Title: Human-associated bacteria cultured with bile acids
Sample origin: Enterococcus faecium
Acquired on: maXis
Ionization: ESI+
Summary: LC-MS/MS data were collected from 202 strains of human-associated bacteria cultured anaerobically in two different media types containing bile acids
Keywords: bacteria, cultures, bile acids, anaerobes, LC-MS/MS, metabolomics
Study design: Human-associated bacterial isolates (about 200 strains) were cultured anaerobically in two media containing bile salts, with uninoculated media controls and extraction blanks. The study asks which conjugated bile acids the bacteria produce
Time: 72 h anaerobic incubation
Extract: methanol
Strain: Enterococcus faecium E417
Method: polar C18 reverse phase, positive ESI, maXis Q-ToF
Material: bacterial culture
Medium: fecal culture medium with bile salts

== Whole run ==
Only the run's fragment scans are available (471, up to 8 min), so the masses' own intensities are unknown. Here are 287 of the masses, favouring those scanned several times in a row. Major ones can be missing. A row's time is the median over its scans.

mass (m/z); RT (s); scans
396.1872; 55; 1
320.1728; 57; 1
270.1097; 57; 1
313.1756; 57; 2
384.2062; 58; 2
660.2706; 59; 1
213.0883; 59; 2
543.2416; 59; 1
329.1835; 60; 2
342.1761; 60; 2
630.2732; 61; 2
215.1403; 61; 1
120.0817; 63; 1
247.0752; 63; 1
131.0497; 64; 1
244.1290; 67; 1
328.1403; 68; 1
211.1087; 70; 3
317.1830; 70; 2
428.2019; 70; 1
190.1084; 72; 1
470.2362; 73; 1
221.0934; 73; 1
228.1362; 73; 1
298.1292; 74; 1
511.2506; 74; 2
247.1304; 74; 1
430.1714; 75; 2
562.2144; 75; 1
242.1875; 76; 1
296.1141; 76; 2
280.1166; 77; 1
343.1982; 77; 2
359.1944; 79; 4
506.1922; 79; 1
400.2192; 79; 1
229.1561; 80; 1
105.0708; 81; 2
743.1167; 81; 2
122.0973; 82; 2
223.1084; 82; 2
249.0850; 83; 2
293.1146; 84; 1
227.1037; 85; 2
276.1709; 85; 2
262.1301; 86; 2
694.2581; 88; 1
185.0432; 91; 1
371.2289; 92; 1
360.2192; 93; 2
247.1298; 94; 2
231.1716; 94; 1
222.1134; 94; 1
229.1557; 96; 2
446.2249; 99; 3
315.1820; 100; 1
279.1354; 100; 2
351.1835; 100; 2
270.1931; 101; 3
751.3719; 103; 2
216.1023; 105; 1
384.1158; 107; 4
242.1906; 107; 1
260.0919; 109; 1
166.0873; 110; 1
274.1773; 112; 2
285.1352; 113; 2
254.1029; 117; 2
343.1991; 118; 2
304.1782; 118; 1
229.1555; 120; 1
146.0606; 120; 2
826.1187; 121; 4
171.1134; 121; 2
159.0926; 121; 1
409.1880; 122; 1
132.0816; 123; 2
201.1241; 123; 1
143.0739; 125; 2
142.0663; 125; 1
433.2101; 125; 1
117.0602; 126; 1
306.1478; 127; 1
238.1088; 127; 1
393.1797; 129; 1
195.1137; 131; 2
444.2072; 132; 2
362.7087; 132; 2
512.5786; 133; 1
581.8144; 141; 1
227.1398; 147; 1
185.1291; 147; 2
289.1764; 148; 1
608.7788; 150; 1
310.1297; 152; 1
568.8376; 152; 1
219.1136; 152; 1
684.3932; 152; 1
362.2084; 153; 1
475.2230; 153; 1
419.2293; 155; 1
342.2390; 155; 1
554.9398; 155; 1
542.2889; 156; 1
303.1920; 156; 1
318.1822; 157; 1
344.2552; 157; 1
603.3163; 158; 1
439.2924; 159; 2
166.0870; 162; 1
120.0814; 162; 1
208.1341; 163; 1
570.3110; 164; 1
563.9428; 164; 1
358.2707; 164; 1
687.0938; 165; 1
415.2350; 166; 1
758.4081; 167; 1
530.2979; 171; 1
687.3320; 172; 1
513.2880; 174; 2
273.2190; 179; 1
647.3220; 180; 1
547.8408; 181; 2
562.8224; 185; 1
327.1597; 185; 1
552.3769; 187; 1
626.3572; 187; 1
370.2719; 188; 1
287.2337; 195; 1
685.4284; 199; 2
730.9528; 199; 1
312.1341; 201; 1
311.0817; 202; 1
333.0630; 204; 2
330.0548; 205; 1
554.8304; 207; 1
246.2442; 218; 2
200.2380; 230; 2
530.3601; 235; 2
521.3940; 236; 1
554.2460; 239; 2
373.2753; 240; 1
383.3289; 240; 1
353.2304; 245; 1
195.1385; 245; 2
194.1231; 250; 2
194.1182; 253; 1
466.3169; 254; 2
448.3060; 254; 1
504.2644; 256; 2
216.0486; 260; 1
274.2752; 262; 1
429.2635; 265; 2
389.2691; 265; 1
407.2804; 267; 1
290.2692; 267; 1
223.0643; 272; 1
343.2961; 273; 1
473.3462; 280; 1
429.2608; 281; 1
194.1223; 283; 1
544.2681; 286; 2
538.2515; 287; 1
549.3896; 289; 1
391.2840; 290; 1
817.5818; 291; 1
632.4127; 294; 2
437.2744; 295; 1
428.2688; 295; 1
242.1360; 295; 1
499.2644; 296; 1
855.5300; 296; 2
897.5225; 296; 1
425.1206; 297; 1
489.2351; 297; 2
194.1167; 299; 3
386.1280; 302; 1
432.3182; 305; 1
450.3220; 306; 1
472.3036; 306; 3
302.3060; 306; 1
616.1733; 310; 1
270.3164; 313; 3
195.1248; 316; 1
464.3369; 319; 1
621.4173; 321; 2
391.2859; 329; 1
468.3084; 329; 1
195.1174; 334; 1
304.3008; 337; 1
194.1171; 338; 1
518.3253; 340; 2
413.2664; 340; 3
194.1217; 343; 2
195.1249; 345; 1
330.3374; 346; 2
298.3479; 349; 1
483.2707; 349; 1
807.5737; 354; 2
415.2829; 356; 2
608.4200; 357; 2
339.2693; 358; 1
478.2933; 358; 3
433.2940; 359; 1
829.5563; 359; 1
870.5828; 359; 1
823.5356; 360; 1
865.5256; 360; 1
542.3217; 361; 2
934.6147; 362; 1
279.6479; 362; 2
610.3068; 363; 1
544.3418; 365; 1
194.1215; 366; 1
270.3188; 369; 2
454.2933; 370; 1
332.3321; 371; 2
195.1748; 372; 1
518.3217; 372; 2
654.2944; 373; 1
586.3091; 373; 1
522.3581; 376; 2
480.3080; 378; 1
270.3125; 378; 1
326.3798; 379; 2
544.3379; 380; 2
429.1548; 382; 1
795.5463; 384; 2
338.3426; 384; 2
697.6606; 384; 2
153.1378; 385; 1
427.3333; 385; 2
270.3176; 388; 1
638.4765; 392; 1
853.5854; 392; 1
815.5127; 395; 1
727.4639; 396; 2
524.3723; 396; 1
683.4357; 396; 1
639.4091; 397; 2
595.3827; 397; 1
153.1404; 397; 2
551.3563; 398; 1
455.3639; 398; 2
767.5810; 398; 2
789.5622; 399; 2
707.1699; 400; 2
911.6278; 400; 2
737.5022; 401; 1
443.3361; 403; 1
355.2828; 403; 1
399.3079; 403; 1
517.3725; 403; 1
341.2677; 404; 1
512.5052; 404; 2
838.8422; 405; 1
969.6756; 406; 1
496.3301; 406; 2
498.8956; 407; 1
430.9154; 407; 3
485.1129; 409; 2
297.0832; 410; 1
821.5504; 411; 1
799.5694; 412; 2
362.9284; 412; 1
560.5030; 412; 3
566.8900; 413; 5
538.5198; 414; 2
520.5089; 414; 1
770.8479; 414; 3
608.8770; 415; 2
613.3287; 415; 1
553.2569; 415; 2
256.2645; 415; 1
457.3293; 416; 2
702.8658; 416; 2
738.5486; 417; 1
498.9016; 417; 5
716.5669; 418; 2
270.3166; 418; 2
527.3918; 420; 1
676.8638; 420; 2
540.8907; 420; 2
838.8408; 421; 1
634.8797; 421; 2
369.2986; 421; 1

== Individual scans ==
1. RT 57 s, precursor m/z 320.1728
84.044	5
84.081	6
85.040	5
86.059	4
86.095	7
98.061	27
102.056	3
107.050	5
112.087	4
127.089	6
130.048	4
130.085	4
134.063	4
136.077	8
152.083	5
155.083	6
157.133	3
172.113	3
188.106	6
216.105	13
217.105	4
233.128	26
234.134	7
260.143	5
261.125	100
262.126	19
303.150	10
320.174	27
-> [M+H]+ of C15H21N5O3; a weak lead is N=C(N)NCCCC1NC(=O)C(Cc2ccc(O)cc2)NC1=O or something close to it. Confidence 0.64.
Peak assignments: 84.081 C5H10N+ | 85.040 C3H5N2O+ | 98.061 C5H8NO+ | 107.050 C7H7O+ | 112.087 C5H10N3+ | 136.077 C8H10NO+ (loss of C7H12N4O2) | 152.083 C7H10N3O+ (loss of C8H12N2O2) | 233.128 C11H15N5O+• | 261.125 C14H17N2O3+ (loss of CH5N3) | 320.174 C15H22N5O3+ (precursor)

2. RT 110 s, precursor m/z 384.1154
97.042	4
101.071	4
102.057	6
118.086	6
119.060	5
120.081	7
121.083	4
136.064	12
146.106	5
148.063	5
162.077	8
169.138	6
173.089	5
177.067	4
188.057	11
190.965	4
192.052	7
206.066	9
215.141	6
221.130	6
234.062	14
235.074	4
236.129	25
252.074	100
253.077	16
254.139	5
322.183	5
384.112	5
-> [M+H]+ of C14H17N5O8, probably S-N6-succinyladenosine, O=C(O)CC(Nc1ncnc2c1ncn2C1OC(CO)C(O)C1O)C(=O)O. Confidence 0.88.
Peak assignments: 101.071 C4H9N2O+ | 118.086 C5H12NO2+ | 119.060 C7H7N2+ | 120.081 C8H10N+ | 136.064 C7H8N2O+• | 148.063 C6H6N5+ | 162.077 C6H12NO4+ | 206.066 C7H12NO6+ (loss of C7H6N4O2) | 221.130 C12H17N2O2+ (loss of C2HN3O6) | 234.062 C8H12NO7+ (loss of C6H6N4O) | 252.074 C9H10N5O4+ from *n1cnc2c(NC(CC(=O)O)C(=O)O)ncnc21
Ranked candidates for C14H17N5O8 [M+H]+: S-N6-succinyladenosine, O=C(O)CC(Nc1ncnc2c1ncn2C1OC(CO)C(O)C1O)C(=O)O: 88% | something else: 12%

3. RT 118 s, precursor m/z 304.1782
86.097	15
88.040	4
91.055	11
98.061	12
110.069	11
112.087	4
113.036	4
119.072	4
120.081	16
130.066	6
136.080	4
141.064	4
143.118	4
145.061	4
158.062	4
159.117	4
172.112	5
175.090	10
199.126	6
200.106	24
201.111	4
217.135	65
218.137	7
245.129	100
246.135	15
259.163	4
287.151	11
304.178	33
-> [M+H]+ of C15H21N5O2; probably N=C(N)NCCCC1NC(=O)C(Cc2ccccc2)NC1=O or a near isomer. Confidence 0.76. Likely class: Carboxylic acids and derivatives.
Peak assignments: 86.097 C5H12N+ | 91.055 C7H7+ | 98.061 C5H8NO+ | 120.081 C8H10N+ (loss of C7H12N4O2) | 130.066 C9H8N+ (loss of C6H14N4O2) | 172.112 C12H14N+ (loss of C3H8N4O2) | 200.106 C11H12N4+• | 217.135 C13H17N2O+ (loss of C2H5N3O) | 245.129 C14H17N2O2+ (loss of CH5N3) | 287.151 C15H19N4O2+ (loss of NH3) | 304.178 C15H22N5O2+ (precursor)

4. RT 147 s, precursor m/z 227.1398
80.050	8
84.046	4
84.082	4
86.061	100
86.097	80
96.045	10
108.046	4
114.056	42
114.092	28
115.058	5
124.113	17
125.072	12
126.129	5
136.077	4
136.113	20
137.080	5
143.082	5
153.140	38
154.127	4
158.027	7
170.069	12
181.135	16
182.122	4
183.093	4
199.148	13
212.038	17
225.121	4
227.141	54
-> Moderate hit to cyclo(L-Leu-L-4-Hyp), CC(C)CC1NC(=O)C2CC(O)CN2C1=O; C11H18N2O3 as [M+H]+. The formula is firmer than the structure. Belongs to Organic acids and derivatives / Carboxylic acids and derivatives.
Peak assignments: 80.050 C5H6N+ (loss of C6H13NO3) | 86.061 C4H8NO+ (loss of C7H11NO2) | 86.097 C5H12N+ (loss of C6H7NO3) | 114.056 C5H8NO2+ (loss of C6H11NO) | 114.092 C6H12NO+ (loss of C5H7NO2) | 124.113 C8H14N+ (loss of C3H5NO3) | 136.113 C9H14N+ (loss of C2H5NO3) | 143.082 C6H11N2O2+ (loss of C5H8O) | 153.140 C9H17N2+ (loss of C2H2O3) | 170.069 C7H10N2O3+• | 181.135 C10H17N2O+ (loss of CH2O2) | 227.141 C11H19N2O3+ (precursor)

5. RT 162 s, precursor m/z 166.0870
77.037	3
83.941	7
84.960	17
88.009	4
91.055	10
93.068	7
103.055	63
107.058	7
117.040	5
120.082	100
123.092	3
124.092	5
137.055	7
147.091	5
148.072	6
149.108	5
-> [M+H]+ of C9H11NO2; best candidate, uncertain: Phenylalanine, NC(Cc1ccccc1)C(=O)O. A better scan would help confirm this. Confidence 0.69.
Peak assignments: 91.055 C7H7+ (loss of C2H5NO2) | 103.055 C8H7+ (loss of CH5NO2) | 120.082 C8H10N+ (loss of CH2O2)
Ranked candidates for C9H11NO2 [M+H]+: Phenylalanine, NC(Cc1ccccc1)C(=O)O: 69% | something else: 31%

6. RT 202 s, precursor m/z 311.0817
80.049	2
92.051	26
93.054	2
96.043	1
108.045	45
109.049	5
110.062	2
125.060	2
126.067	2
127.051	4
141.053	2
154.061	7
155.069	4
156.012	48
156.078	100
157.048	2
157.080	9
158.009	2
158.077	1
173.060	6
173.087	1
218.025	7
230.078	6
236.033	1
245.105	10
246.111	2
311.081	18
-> Level 2: Sulfadimethoxine | C12H14N4O4S | [M+H]+ | COc1cc(NS(=O)(=O)c2ccc(N)cc2)nc(OC)n1 The isomer Sulfadoxine (COc1ncnc(NS(=O)(=O)c2ccc(N)cc2)c1OC) fits about as well.
Peak assignments: 80.049 C5H6N+ | 92.051 C6H6N+ | 108.045 C6H6NO+ | 125.060 C7H9O2+ (loss of C5H6N4O2S) | 126.067 C5H8N3O+ (loss of C7H7NO3S) | 127.051 C5H7N2O2+ (loss of C7H8N2O2S) | 154.061 C6H8N3O2+ (loss of C6H7NO2S) | 156.012 C6H6NO2S+ (loss of C6H9N3O2) | 156.078 C6H10N3O2+ (loss of C6H5NO2S) | 218.025 C6H8N3O4S+ (loss of C6H7N) | 245.105 C12H13N4O2+ (loss of H2O2S) | 311.081 C12H15N4O4S+ (precursor)

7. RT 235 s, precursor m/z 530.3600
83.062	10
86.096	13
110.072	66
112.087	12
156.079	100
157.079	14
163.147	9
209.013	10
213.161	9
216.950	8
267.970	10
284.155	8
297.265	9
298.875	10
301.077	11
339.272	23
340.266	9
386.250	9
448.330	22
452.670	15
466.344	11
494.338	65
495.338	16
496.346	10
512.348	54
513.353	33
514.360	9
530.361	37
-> Level 3: C30H47N3O5 | [M+H]+ | His-DCA or isomer | CC(CCC(=O)NC(Cc1c[nH]cn1)C(=O)O)C1CCC2C3CCC4CC(O)CCC4(C)C3CC(O)C12C The isomer His-CDCA (CC(CCC(=O)NC(Cc1c[nH]cn1)C(=O)O)C1CCC2C3C(O)CC4CC(O)CCC4(C)C3CCC12C) fits about as well.
Peak assignments: 110.072 C5H8N3+ | 112.087 C5H10N3+ | 213.161 C11H21N2O2+ | 339.272 C24H35O+ (loss of C6H13N3O4) | 448.330 C26H44N2O4+• | 466.344 C29H44N3O2+ (loss of CH2O2 + H2O) | 494.338 C30H44N3O3+ (loss of 2 H2O) | 512.348 C30H46N3O4+ (loss of H2O) | 530.361 C30H48N3O5+ (precursor)

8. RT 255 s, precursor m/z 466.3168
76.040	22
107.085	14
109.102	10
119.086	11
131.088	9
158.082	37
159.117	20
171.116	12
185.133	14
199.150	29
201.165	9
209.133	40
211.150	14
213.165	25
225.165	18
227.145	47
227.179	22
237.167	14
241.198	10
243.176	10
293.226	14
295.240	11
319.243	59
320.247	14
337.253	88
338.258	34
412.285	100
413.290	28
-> Putatively glycocholic acid (C26H43NO6, [M+H]+): CC(CCC(=O)NCC(=O)O)C1CCC2C3C(O)CC4CC(O)CCC4(C)C3CC(O)C12C No standard was run, so an isomer is possible.
Peak assignments: 76.040 C2H6NO2+ | 107.085 C8H11+ | 109.102 C8H13+ | 119.086 C9H11+ | 158.082 C7H12NO3+ from *C(C)CCC(=O)NCC(=O)O | 159.117 C12H15+ | 185.133 C14H17+ | 199.150 C15H19+ | 201.165 C15H21+ | 209.133 C16H17+ | 211.150 C16H19+ | 213.165 C16H21+ | 225.165 C17H21+ | 227.145 C16H19O+ | 241.198 C18H25+ | 243.176 C17H23O+ | 319.243 C24H31+ | 337.253 C24H33O+ | 412.285 C26H38NO3+ (loss of 3 H2O)

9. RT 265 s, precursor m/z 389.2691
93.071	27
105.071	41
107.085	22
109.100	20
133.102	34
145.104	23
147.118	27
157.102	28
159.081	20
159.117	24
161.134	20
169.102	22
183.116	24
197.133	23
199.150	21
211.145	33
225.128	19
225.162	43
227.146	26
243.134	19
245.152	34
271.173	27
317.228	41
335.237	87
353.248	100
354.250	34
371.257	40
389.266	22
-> [M+H-H2O]+ of C24H38O5, probably 7-Ketodeoxycholic acid, CC(CCC(=O)O)C1CCC2C3C(=O)CC4CC(O)CCC4(C)C3CC(O)C12C. Confidence 0.71. Likely class: Steroids and steroid derivatives.
Peak assignments: 93.071 C7H9+ | 105.071 C8H9+ | 107.085 C8H11+ | 133.102 C10H13+ | 147.118 C11H15+ | 157.102 C12H13+ | 159.081 C11H11O+ | 159.117 C12H15+ | 161.134 C12H17+ | 169.102 C13H13+ | 197.133 C15H17+ (loss of C9H20O4) | 199.150 C15H19+ (loss of C9H18O4) | 317.228 C24H29+ | 335.237 C24H31O+ (loss of 3 H2O) | 353.248 C24H33O2+ (loss of 2 H2O)
Ranked candidates: 7-Ketodeoxycholic acid, CC(CCC(=O)O)C1CCC2C3C(=O)CC4CC(O)CCC4(C)C3CC(O)C12C as [M+H-H2O]+: 71% | 9(11),(5beta)-Cholenic acid-3alpha-ol-12-one, CC(CCC(=O)O)C1CCC2C3CCC4CC(O)CCC4(C)C3=CC(=O)C12C as [M+H]+: 4% | something else: 25%

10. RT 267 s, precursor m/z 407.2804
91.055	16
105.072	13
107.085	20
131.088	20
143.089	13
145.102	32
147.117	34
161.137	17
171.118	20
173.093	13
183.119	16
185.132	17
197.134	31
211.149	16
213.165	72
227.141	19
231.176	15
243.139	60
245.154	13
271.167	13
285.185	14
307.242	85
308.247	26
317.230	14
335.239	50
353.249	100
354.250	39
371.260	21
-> [M+H]+ of C24H38O5, probably 3-alpha-7-beta-12-keto, CC(CCC(=O)O)C1CCC2C3C(O)CC4CC(O)CCC4(C)C3CC(=O)C12C. Confidence 0.78. Likely class: Steroids and steroid derivatives.
Peak assignments: 91.055 C7H7+ | 145.102 C11H13+ | 147.117 C11H15+ | 171.118 C13H15+ | 183.119 C14H15+ | 185.132 C14H17+ | 197.134 C15H17+ | 211.149 C16H19+ | 213.165 C16H21+ (loss of C8H18O5) | 231.176 C16H23O+ (loss of C8H16O4) | 245.154 C16H21O2+ (loss of C8H18O3) | 317.230 C24H29+ | 335.239 C24H31O+ | 353.249 C24H33O2+ (loss of 3 H2O) | 371.260 C24H35O3+ (loss of 2 H2O)
Ranked candidates for C24H38O5 [M+H]+: 3-alpha-7-beta-12-keto, CC(CCC(=O)O)C1CCC2C3C(O)CC4CC(O)CCC4(C)C3CC(=O)C12C: 78% | CC(CCC(=O)O)C1CC(=O)C2C3CCC4CC(O)CCC4(C)C3CC(O)C12C: 3% | something else: 19%

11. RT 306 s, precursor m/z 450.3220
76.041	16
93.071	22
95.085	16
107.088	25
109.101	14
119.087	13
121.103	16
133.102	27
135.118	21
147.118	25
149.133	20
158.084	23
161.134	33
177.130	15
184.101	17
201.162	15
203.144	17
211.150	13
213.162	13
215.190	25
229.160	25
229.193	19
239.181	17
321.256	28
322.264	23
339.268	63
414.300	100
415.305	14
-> [M+H]+ of C26H43NO5; probably glycodeoxycholic acid, CC(CCC(=O)NCC(=O)O)C1CCC2C3CCC4CC(O)CCC4(C)C3CC(O)C12C or a near isomer. Confidence 0.89.
Peak assignments: 93.071 C7H9+ | 119.087 C9H11+ | 121.103 C9H13+ | 133.102 C10H13+ | 135.118 C10H15+ | 147.118 C11H15+ | 149.133 C11H17+ | 161.134 C12H17+ | 203.144 C14H19O+ | 211.150 C16H19+ | 229.160 C16H21O+ | 239.181 C18H23+ | 414.300 C26H40NO3+ (loss of 2 H2O)
Ranked candidates for C26H43NO5 [M+H]+: glycodeoxycholic acid, CC(CCC(=O)NCC(=O)O)C1CCC2C3CCC4CC(O)CCC4(C)C3CC(O)C12C: 38% | something else: 62%

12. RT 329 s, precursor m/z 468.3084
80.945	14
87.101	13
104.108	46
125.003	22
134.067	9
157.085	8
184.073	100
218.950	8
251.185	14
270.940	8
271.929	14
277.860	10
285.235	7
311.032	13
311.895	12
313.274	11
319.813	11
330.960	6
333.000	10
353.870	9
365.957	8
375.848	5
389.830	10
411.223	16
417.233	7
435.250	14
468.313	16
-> LPC 14:0, C22H46NO7P, [M+H]+; lysophosphatidylcholine by its class-specific fragments.
Peak assignments: 104.108 C5H14NO+ | 313.274 C19H37O3+ (loss of C3H10NO4P) | 468.313 C22H47NO7P+ (precursor)

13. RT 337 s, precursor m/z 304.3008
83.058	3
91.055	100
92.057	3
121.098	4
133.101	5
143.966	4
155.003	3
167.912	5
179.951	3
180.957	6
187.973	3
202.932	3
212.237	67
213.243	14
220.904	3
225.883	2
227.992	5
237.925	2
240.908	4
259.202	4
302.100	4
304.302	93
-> [M]+ of C21H38N; probably Benzododecinium, CCCCCCCCCCCC[N+](C)(C)Cc1ccccc1 or a near isomer. Confidence 0.87. Likely class: Benzene and substituted derivatives. A better scan would help confirm this.
Peak assignments: 91.055 C7H7+ | 133.101 C10H13+ (loss of C11H25N) | 212.237 C14H30N+ (loss of C7H8) | 304.302 C21H38N+ (precursor)

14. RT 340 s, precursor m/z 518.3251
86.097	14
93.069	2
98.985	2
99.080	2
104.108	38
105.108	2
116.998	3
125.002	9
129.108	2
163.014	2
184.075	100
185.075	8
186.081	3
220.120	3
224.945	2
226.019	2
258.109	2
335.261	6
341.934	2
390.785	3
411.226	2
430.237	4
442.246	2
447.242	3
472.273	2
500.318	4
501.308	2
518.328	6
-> Lipid: LPC 18:3 (C26H48NO7P, [M+H]+).
Peak assignments: 86.097 C5H12N+ | 104.108 C5H14NO+ | 184.075 C5H15NO4P+ | 335.261 C21H35O3+ (loss of C5H14NO4P) | 500.318 C26H47NO6P+ (loss of H2O) | 518.328 C26H49NO7P+ (precursor)

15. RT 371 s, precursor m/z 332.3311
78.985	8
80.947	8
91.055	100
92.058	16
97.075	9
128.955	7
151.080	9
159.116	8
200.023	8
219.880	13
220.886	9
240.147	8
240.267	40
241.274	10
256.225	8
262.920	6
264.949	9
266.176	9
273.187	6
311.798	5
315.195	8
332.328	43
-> [M]+ of C23H42N; probably Benzyl-dimethyl-tetradecylammonium, CCCCCCCCCCCCCC[N+](C)(C)Cc1ccccc1 or a near isomer. Confidence 0.83. Likely class: Benzene and substituted derivatives. A better scan would help confirm this.
Peak assignments: 91.055 C7H7+
Ranked candidates for C23H42N [M]+: Benzyl-dimethyl-tetradecylammonium, CCCCCCCCCCCCCC[N+](C)(C)Cc1ccccc1: 35% | benzyl-dodecyl-methyl-propylazanium, CCCCCCCCCCCC[N+](C)(CCC)Cc1ccccc1: 3% | something else: 62%

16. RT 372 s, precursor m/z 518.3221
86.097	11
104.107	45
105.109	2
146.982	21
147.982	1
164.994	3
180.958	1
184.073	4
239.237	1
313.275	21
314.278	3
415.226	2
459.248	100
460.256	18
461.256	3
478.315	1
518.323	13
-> LPC 16:0, C24H50NO7P, [M+Na]+ (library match). Compound class: lysophosphatidylcholine.
Peak assignments: 86.097 C5H12N+ | 104.107 C5H14NO+ | 146.982 C2H5NaO4P+ | 313.275 C19H37O3+ | 415.226 C19H37NaO6P+ (loss of C5H13NO) | 459.248 C21H41NaO7P+ (loss of C3H9N) | 518.323 C24H50NNaO7P+ (precursor)

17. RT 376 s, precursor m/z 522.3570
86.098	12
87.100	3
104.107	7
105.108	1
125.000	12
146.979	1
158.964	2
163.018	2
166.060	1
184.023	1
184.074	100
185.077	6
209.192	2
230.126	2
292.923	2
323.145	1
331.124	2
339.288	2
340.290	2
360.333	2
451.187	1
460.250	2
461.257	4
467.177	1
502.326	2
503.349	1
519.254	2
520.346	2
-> Fragments are those of a lysophosphatidylcholine. Mass fits LPC 18:1, C26H52NO7P, as [M+H]+.
Peak assignments: 104.107 C5H14NO+ | 125.000 C2H6O4P+ | 184.074 C5H15NO4P+

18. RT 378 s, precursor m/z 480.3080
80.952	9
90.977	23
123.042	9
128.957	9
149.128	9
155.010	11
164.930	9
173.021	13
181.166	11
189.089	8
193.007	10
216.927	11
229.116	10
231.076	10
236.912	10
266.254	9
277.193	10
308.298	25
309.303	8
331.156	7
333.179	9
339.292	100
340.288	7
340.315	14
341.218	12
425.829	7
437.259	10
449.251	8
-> [M+H]+ of LPE 18:1, C23H46NO7P (rule-based lipid annotation). The chain is known only by its carbons and double bonds.
Peak assignments: 193.007 C9H6O3P+ | 277.193 C14H30O3P+ | 308.298 C20H38NO+ (loss of C3H9O6P) | 339.292 C21H39O3+ (loss of C2H8NO4P) | 340.288 C20H38NO3+ (loss of C3H9O4P)

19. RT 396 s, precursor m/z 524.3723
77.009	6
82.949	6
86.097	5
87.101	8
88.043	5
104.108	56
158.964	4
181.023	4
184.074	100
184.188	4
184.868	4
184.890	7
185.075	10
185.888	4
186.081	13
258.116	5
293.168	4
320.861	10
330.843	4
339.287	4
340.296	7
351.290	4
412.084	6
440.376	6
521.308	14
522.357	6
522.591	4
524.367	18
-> Lipid: LPC 18:0 (C26H54NO7P, [M+H]+).
Peak assignments: 86.097 C5H12N+ | 104.108 C5H14NO+ | 184.074 C5H15NO4P+ | 440.376 C26H50NO4+

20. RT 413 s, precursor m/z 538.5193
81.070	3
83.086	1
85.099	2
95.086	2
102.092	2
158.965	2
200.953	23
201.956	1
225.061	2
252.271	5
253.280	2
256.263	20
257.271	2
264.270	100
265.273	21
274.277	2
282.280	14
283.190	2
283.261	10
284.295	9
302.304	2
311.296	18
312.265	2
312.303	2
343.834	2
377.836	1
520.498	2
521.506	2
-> ceramide; Cer 18:1;O2/16:0; C34H67NO3; [M+H]+.
Peak assignments: 252.271 C17H34N+ | 264.270 C18H34N+ | 282.280 C18H36NO+ | 284.295 C18H38NO+ | 311.296 C20H39O2+

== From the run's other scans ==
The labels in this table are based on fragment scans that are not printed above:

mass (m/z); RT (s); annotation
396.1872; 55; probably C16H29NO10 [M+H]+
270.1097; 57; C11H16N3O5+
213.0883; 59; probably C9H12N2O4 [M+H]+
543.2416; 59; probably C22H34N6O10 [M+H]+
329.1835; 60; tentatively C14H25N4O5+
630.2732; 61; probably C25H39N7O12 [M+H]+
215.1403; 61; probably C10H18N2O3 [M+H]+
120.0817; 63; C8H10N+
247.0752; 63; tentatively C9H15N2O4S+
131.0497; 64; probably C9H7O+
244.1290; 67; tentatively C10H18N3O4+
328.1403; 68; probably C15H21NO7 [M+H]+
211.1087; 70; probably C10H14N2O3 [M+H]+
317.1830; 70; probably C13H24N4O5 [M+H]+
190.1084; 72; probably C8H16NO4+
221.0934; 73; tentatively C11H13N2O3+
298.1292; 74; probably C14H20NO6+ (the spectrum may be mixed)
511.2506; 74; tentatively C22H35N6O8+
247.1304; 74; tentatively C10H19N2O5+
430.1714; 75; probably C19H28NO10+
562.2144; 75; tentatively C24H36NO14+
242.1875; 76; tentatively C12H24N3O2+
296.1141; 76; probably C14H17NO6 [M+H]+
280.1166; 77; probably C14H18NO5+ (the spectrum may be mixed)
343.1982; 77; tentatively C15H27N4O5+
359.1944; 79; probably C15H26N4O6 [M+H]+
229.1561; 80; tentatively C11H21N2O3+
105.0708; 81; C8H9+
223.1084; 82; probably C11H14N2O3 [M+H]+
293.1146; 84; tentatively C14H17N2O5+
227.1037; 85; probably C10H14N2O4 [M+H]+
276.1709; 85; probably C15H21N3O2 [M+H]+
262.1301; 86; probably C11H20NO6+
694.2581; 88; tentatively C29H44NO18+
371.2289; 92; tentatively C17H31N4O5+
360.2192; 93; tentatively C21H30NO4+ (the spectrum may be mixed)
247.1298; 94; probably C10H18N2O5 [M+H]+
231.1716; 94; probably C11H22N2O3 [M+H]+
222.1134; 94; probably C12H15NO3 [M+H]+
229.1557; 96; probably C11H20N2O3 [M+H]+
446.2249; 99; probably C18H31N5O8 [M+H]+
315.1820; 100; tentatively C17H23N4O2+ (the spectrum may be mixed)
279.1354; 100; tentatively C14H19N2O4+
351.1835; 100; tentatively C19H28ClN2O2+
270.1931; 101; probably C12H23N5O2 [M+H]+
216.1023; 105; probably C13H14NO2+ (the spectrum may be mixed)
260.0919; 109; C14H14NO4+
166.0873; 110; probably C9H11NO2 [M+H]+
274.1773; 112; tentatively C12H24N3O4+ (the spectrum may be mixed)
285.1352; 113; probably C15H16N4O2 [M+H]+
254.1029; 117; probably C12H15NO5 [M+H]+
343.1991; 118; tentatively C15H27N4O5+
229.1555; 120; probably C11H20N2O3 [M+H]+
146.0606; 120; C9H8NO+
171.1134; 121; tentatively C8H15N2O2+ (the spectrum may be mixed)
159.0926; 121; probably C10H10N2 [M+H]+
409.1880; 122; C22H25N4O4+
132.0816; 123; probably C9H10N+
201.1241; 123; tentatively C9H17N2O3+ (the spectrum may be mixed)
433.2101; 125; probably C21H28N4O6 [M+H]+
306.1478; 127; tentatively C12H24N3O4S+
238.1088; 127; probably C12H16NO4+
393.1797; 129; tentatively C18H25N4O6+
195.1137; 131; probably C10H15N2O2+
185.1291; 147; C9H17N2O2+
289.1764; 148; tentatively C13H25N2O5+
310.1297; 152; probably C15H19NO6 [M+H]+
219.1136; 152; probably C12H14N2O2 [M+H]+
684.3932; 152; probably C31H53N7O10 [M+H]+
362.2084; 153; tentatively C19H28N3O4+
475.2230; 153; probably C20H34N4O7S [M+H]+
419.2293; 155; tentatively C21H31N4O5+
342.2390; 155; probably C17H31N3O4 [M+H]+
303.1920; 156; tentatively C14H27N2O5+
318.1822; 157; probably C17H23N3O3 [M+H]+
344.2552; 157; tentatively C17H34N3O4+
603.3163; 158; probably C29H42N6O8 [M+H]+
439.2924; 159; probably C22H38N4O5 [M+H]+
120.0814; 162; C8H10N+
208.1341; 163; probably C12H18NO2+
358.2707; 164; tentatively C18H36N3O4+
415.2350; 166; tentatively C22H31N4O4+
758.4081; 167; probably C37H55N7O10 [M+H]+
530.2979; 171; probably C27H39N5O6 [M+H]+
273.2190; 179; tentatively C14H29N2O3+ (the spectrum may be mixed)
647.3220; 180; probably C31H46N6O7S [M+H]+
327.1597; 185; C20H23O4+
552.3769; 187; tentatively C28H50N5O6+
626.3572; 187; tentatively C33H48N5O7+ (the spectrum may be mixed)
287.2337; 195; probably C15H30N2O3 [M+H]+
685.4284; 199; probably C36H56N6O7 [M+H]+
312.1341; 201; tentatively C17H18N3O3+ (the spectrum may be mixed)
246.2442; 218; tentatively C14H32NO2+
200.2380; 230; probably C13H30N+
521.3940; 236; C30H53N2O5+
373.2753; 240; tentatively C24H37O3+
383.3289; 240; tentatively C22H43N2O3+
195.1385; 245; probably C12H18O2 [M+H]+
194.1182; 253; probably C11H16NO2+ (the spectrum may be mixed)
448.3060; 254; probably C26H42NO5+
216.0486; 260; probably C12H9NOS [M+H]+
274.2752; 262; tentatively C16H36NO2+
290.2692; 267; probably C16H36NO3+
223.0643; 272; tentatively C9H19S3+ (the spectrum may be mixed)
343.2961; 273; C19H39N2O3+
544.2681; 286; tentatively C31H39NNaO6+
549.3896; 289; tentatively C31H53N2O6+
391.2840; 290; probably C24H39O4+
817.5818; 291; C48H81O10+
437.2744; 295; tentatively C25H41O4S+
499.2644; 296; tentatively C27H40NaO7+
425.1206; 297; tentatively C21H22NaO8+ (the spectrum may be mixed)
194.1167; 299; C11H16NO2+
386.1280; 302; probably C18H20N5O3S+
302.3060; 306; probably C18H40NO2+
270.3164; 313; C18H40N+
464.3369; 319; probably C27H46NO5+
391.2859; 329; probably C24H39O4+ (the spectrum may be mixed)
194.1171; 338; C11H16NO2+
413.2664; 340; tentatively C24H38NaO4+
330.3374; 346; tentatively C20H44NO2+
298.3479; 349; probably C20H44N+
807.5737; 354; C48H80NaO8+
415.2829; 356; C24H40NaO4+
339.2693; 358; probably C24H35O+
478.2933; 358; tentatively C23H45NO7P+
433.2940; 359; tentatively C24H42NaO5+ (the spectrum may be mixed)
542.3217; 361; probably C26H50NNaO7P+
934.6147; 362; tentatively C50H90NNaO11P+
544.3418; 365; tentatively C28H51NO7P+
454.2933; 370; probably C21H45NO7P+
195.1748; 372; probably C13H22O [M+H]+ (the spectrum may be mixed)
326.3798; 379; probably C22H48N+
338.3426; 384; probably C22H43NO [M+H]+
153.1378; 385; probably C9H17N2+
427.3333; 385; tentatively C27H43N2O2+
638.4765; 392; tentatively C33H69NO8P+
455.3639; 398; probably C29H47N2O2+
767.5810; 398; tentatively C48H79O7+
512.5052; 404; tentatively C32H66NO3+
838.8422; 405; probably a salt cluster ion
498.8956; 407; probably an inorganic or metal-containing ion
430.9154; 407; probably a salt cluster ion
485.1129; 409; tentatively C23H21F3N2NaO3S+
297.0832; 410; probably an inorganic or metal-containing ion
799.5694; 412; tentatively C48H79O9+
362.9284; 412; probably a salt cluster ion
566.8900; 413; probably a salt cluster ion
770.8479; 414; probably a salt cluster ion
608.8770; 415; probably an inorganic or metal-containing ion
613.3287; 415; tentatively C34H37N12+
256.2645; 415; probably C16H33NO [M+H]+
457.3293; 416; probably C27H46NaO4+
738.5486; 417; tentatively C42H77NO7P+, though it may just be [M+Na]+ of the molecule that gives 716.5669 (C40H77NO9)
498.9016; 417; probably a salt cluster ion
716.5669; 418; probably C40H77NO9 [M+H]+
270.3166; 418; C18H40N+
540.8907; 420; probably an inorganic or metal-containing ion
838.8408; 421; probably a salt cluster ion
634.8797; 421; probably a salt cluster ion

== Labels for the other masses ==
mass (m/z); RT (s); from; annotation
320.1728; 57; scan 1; tentatively N=C(N)NCCCC1NC(=O)C(Cc2ccc(O)cc2)NC1=O or an isomer, C15H21N5O3 [M+H]+
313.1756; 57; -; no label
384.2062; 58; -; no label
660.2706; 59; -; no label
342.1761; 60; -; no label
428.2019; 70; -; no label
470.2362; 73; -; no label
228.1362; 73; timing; probably [M+NH4]+ of the molecule that gives 211.1087 (C10H14N2O3)
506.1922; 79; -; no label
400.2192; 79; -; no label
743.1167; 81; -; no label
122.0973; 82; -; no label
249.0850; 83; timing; probably [M+Na]+ of the molecule that gives 227.1037 (C10H14N2O4)
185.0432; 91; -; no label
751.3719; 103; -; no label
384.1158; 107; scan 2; likely S-N6-succinyladenosine, C14H17N5O8 [M+H]+
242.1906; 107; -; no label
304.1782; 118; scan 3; likely N=C(N)NCCCC1NC(=O)C(Cc2ccccc2)NC1=O or an isomer, C15H21N5O2 [M+H]+
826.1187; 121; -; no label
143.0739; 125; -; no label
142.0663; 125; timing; probably [M+H-NH3]+ of the molecule that gives 159.0926 (C10H10N2)
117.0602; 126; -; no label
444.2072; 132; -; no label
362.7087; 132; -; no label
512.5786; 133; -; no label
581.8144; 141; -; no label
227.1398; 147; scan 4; tentatively cyclo(L-Leu-L-4-Hyp) or an isomer, C11H18N2O3 [M+H]+
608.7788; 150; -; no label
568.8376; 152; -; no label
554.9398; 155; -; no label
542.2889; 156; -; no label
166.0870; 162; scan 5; tentatively Phenylalanine, C9H11NO2 [M+H]+
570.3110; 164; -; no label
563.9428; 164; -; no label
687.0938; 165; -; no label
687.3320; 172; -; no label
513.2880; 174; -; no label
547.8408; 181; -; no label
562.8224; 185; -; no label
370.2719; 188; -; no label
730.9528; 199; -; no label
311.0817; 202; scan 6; putatively Sulfadimethoxine or an isomer, C12H14N4O4S [M+H]+, often an added standard
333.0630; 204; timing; probably [M+Na]+ of the molecule that gives 311.0817 (putatively Sulfadimethoxine or an isomer), often an added standard
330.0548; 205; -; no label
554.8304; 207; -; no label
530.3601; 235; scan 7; tentatively His-DCA or an isomer, C30H47N3O5 [M+H]+
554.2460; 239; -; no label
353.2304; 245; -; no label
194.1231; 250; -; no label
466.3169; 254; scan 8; putatively glycocholic acid, C26H43NO6 [M+H]+
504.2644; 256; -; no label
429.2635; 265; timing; probably [M+Na]+ of the molecule that gives 407.2804 (likely 3-alpha-7-beta-12-keto)
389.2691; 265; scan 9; likely 7-Ketodeoxycholic acid, C24H38O5 [M+H-H2O]+
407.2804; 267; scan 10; likely 3-alpha-7-beta-12-keto, C24H38O5 [M+H]+
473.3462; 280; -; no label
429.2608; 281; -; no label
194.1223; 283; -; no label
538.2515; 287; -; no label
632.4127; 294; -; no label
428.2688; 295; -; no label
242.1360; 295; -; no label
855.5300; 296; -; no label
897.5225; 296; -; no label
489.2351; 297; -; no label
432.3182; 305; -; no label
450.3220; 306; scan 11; likely glycodeoxycholic acid or an isomer, C26H43NO5 [M+H]+
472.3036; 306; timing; probably [M+Na]+ of the molecule that gives 450.3220 (likely glycodeoxycholic acid or an isomer)
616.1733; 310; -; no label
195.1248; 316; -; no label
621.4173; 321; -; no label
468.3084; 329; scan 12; LPC 14:0, C22H46NO7P [M+H]+
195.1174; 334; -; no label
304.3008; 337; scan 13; likely Benzododecinium or an isomer, C21H38N [M]+, usually a lab contaminant
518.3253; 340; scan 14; LPC 18:3, C26H48NO7P [M+H]+
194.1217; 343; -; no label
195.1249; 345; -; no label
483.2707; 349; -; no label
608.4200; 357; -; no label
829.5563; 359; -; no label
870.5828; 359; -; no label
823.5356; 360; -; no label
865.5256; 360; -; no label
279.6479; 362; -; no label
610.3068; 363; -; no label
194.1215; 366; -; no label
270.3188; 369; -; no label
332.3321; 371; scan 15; likely Benzyl-dimethyl-tetradecylammonium or an isomer, C23H42N [M]+, usually a lab contaminant
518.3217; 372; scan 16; putatively LPC 16:0, C24H50NO7P [M+Na]+
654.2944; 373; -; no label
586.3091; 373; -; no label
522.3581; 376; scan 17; LPC 18:1, C26H52NO7P [M+H]+
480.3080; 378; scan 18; LPE 18:1, C23H46NO7P [M+H]+
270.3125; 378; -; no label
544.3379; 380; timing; probably [M+Na]+ of the molecule that gives 522.3581 (LPC 18:1)
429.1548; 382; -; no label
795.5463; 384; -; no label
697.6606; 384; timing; probably [2M+Na]+ of the molecule that gives 338.3426 (C22H43NO)
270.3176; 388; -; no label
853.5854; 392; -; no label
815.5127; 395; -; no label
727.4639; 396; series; likely an ethoxylated polymer, one of a series with steps of C2H4O
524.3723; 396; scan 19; LPC 18:0, C26H54NO7P [M+H]+
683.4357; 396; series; likely an ethoxylated polymer, one of a series with steps of C2H4O
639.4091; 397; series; likely an ethoxylated polymer, one of a series with steps of C2H4O
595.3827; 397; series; likely an ethoxylated polymer, one of a series with steps of C2H4O
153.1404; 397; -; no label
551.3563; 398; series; likely an ethoxylated polymer, one of a series with steps of C2H4O
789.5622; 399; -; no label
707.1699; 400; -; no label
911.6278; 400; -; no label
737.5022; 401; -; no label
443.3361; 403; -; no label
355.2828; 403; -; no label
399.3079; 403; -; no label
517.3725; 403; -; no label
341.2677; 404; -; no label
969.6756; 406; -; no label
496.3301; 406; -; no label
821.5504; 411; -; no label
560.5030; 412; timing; probably [M+Na]+ of the molecule that gives 538.5198 (Cer 18:1;O2/16:0)
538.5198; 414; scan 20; Cer 18:1;O2/16:0, C34H67NO3 [M+H]+
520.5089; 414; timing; probably [M+H-H2O]+ of the molecule that gives 538.5198 (Cer 18:1;O2/16:0)
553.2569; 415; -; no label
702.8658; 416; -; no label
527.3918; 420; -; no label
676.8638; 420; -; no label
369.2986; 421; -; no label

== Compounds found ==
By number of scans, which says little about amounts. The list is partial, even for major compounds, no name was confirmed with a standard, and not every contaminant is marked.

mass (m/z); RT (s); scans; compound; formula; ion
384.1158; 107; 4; likely S-N6-succinyladenosine; C14H17N5O8; [M+H]+
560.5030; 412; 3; Cer 18:1;O2/16:0; C34H67NO3; probably [M+Na]+
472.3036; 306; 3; likely glycodeoxycholic acid or an isomer; C26H43NO5; probably [M+Na]+
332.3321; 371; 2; likely Benzyl-dimethyl-tetradecylammonium or an isomer, usually a lab contaminant; C23H42N; [M]+
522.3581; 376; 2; LPC 18:1; C26H52NO7P; [M+H]+
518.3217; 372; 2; putatively LPC 16:0; C24H50NO7P; [M+Na]+
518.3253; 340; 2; LPC 18:3; C26H48NO7P; [M+H]+
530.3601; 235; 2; tentatively His-DCA or an isomer; C30H47N3O5; [M+H]+
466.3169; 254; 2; putatively glycocholic acid; C26H43NO6; [M+H]+
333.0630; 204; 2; putatively Sulfadimethoxine or an isomer, often an added standard; C12H14N4O4S; probably [M+Na]+
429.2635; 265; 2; likely 3-alpha-7-beta-12-keto; C24H38O5; probably [M+Na]+
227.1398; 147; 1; tentatively cyclo(L-Leu-L-4-Hyp) or an isomer; C11H18N2O3; [M+H]+
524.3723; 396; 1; LPC 18:0; C26H54NO7P; [M+H]+
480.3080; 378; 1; LPE 18:1; C23H46NO7P; [M+H]+
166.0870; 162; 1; tentatively Phenylalanine; C9H11NO2; [M+H]+
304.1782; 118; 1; likely N=C(N)NCCCC1NC(=O)C(Cc2ccccc2)NC1=O or an isomer; C15H21N5O2; [M+H]+
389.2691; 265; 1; likely 7-Ketodeoxycholic acid; C24H38O5; [M+H-H2O]+
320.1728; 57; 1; tentatively N=C(N)NCCCC1NC(=O)C(Cc2ccc(O)cc2)NC1=O or an isomer; C15H21N5O3; [M+H]+
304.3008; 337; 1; likely Benzododecinium or an isomer, usually a lab contaminant; C21H38N; [M]+
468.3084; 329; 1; LPC 14:0; C22H46NO7P; [M+H]+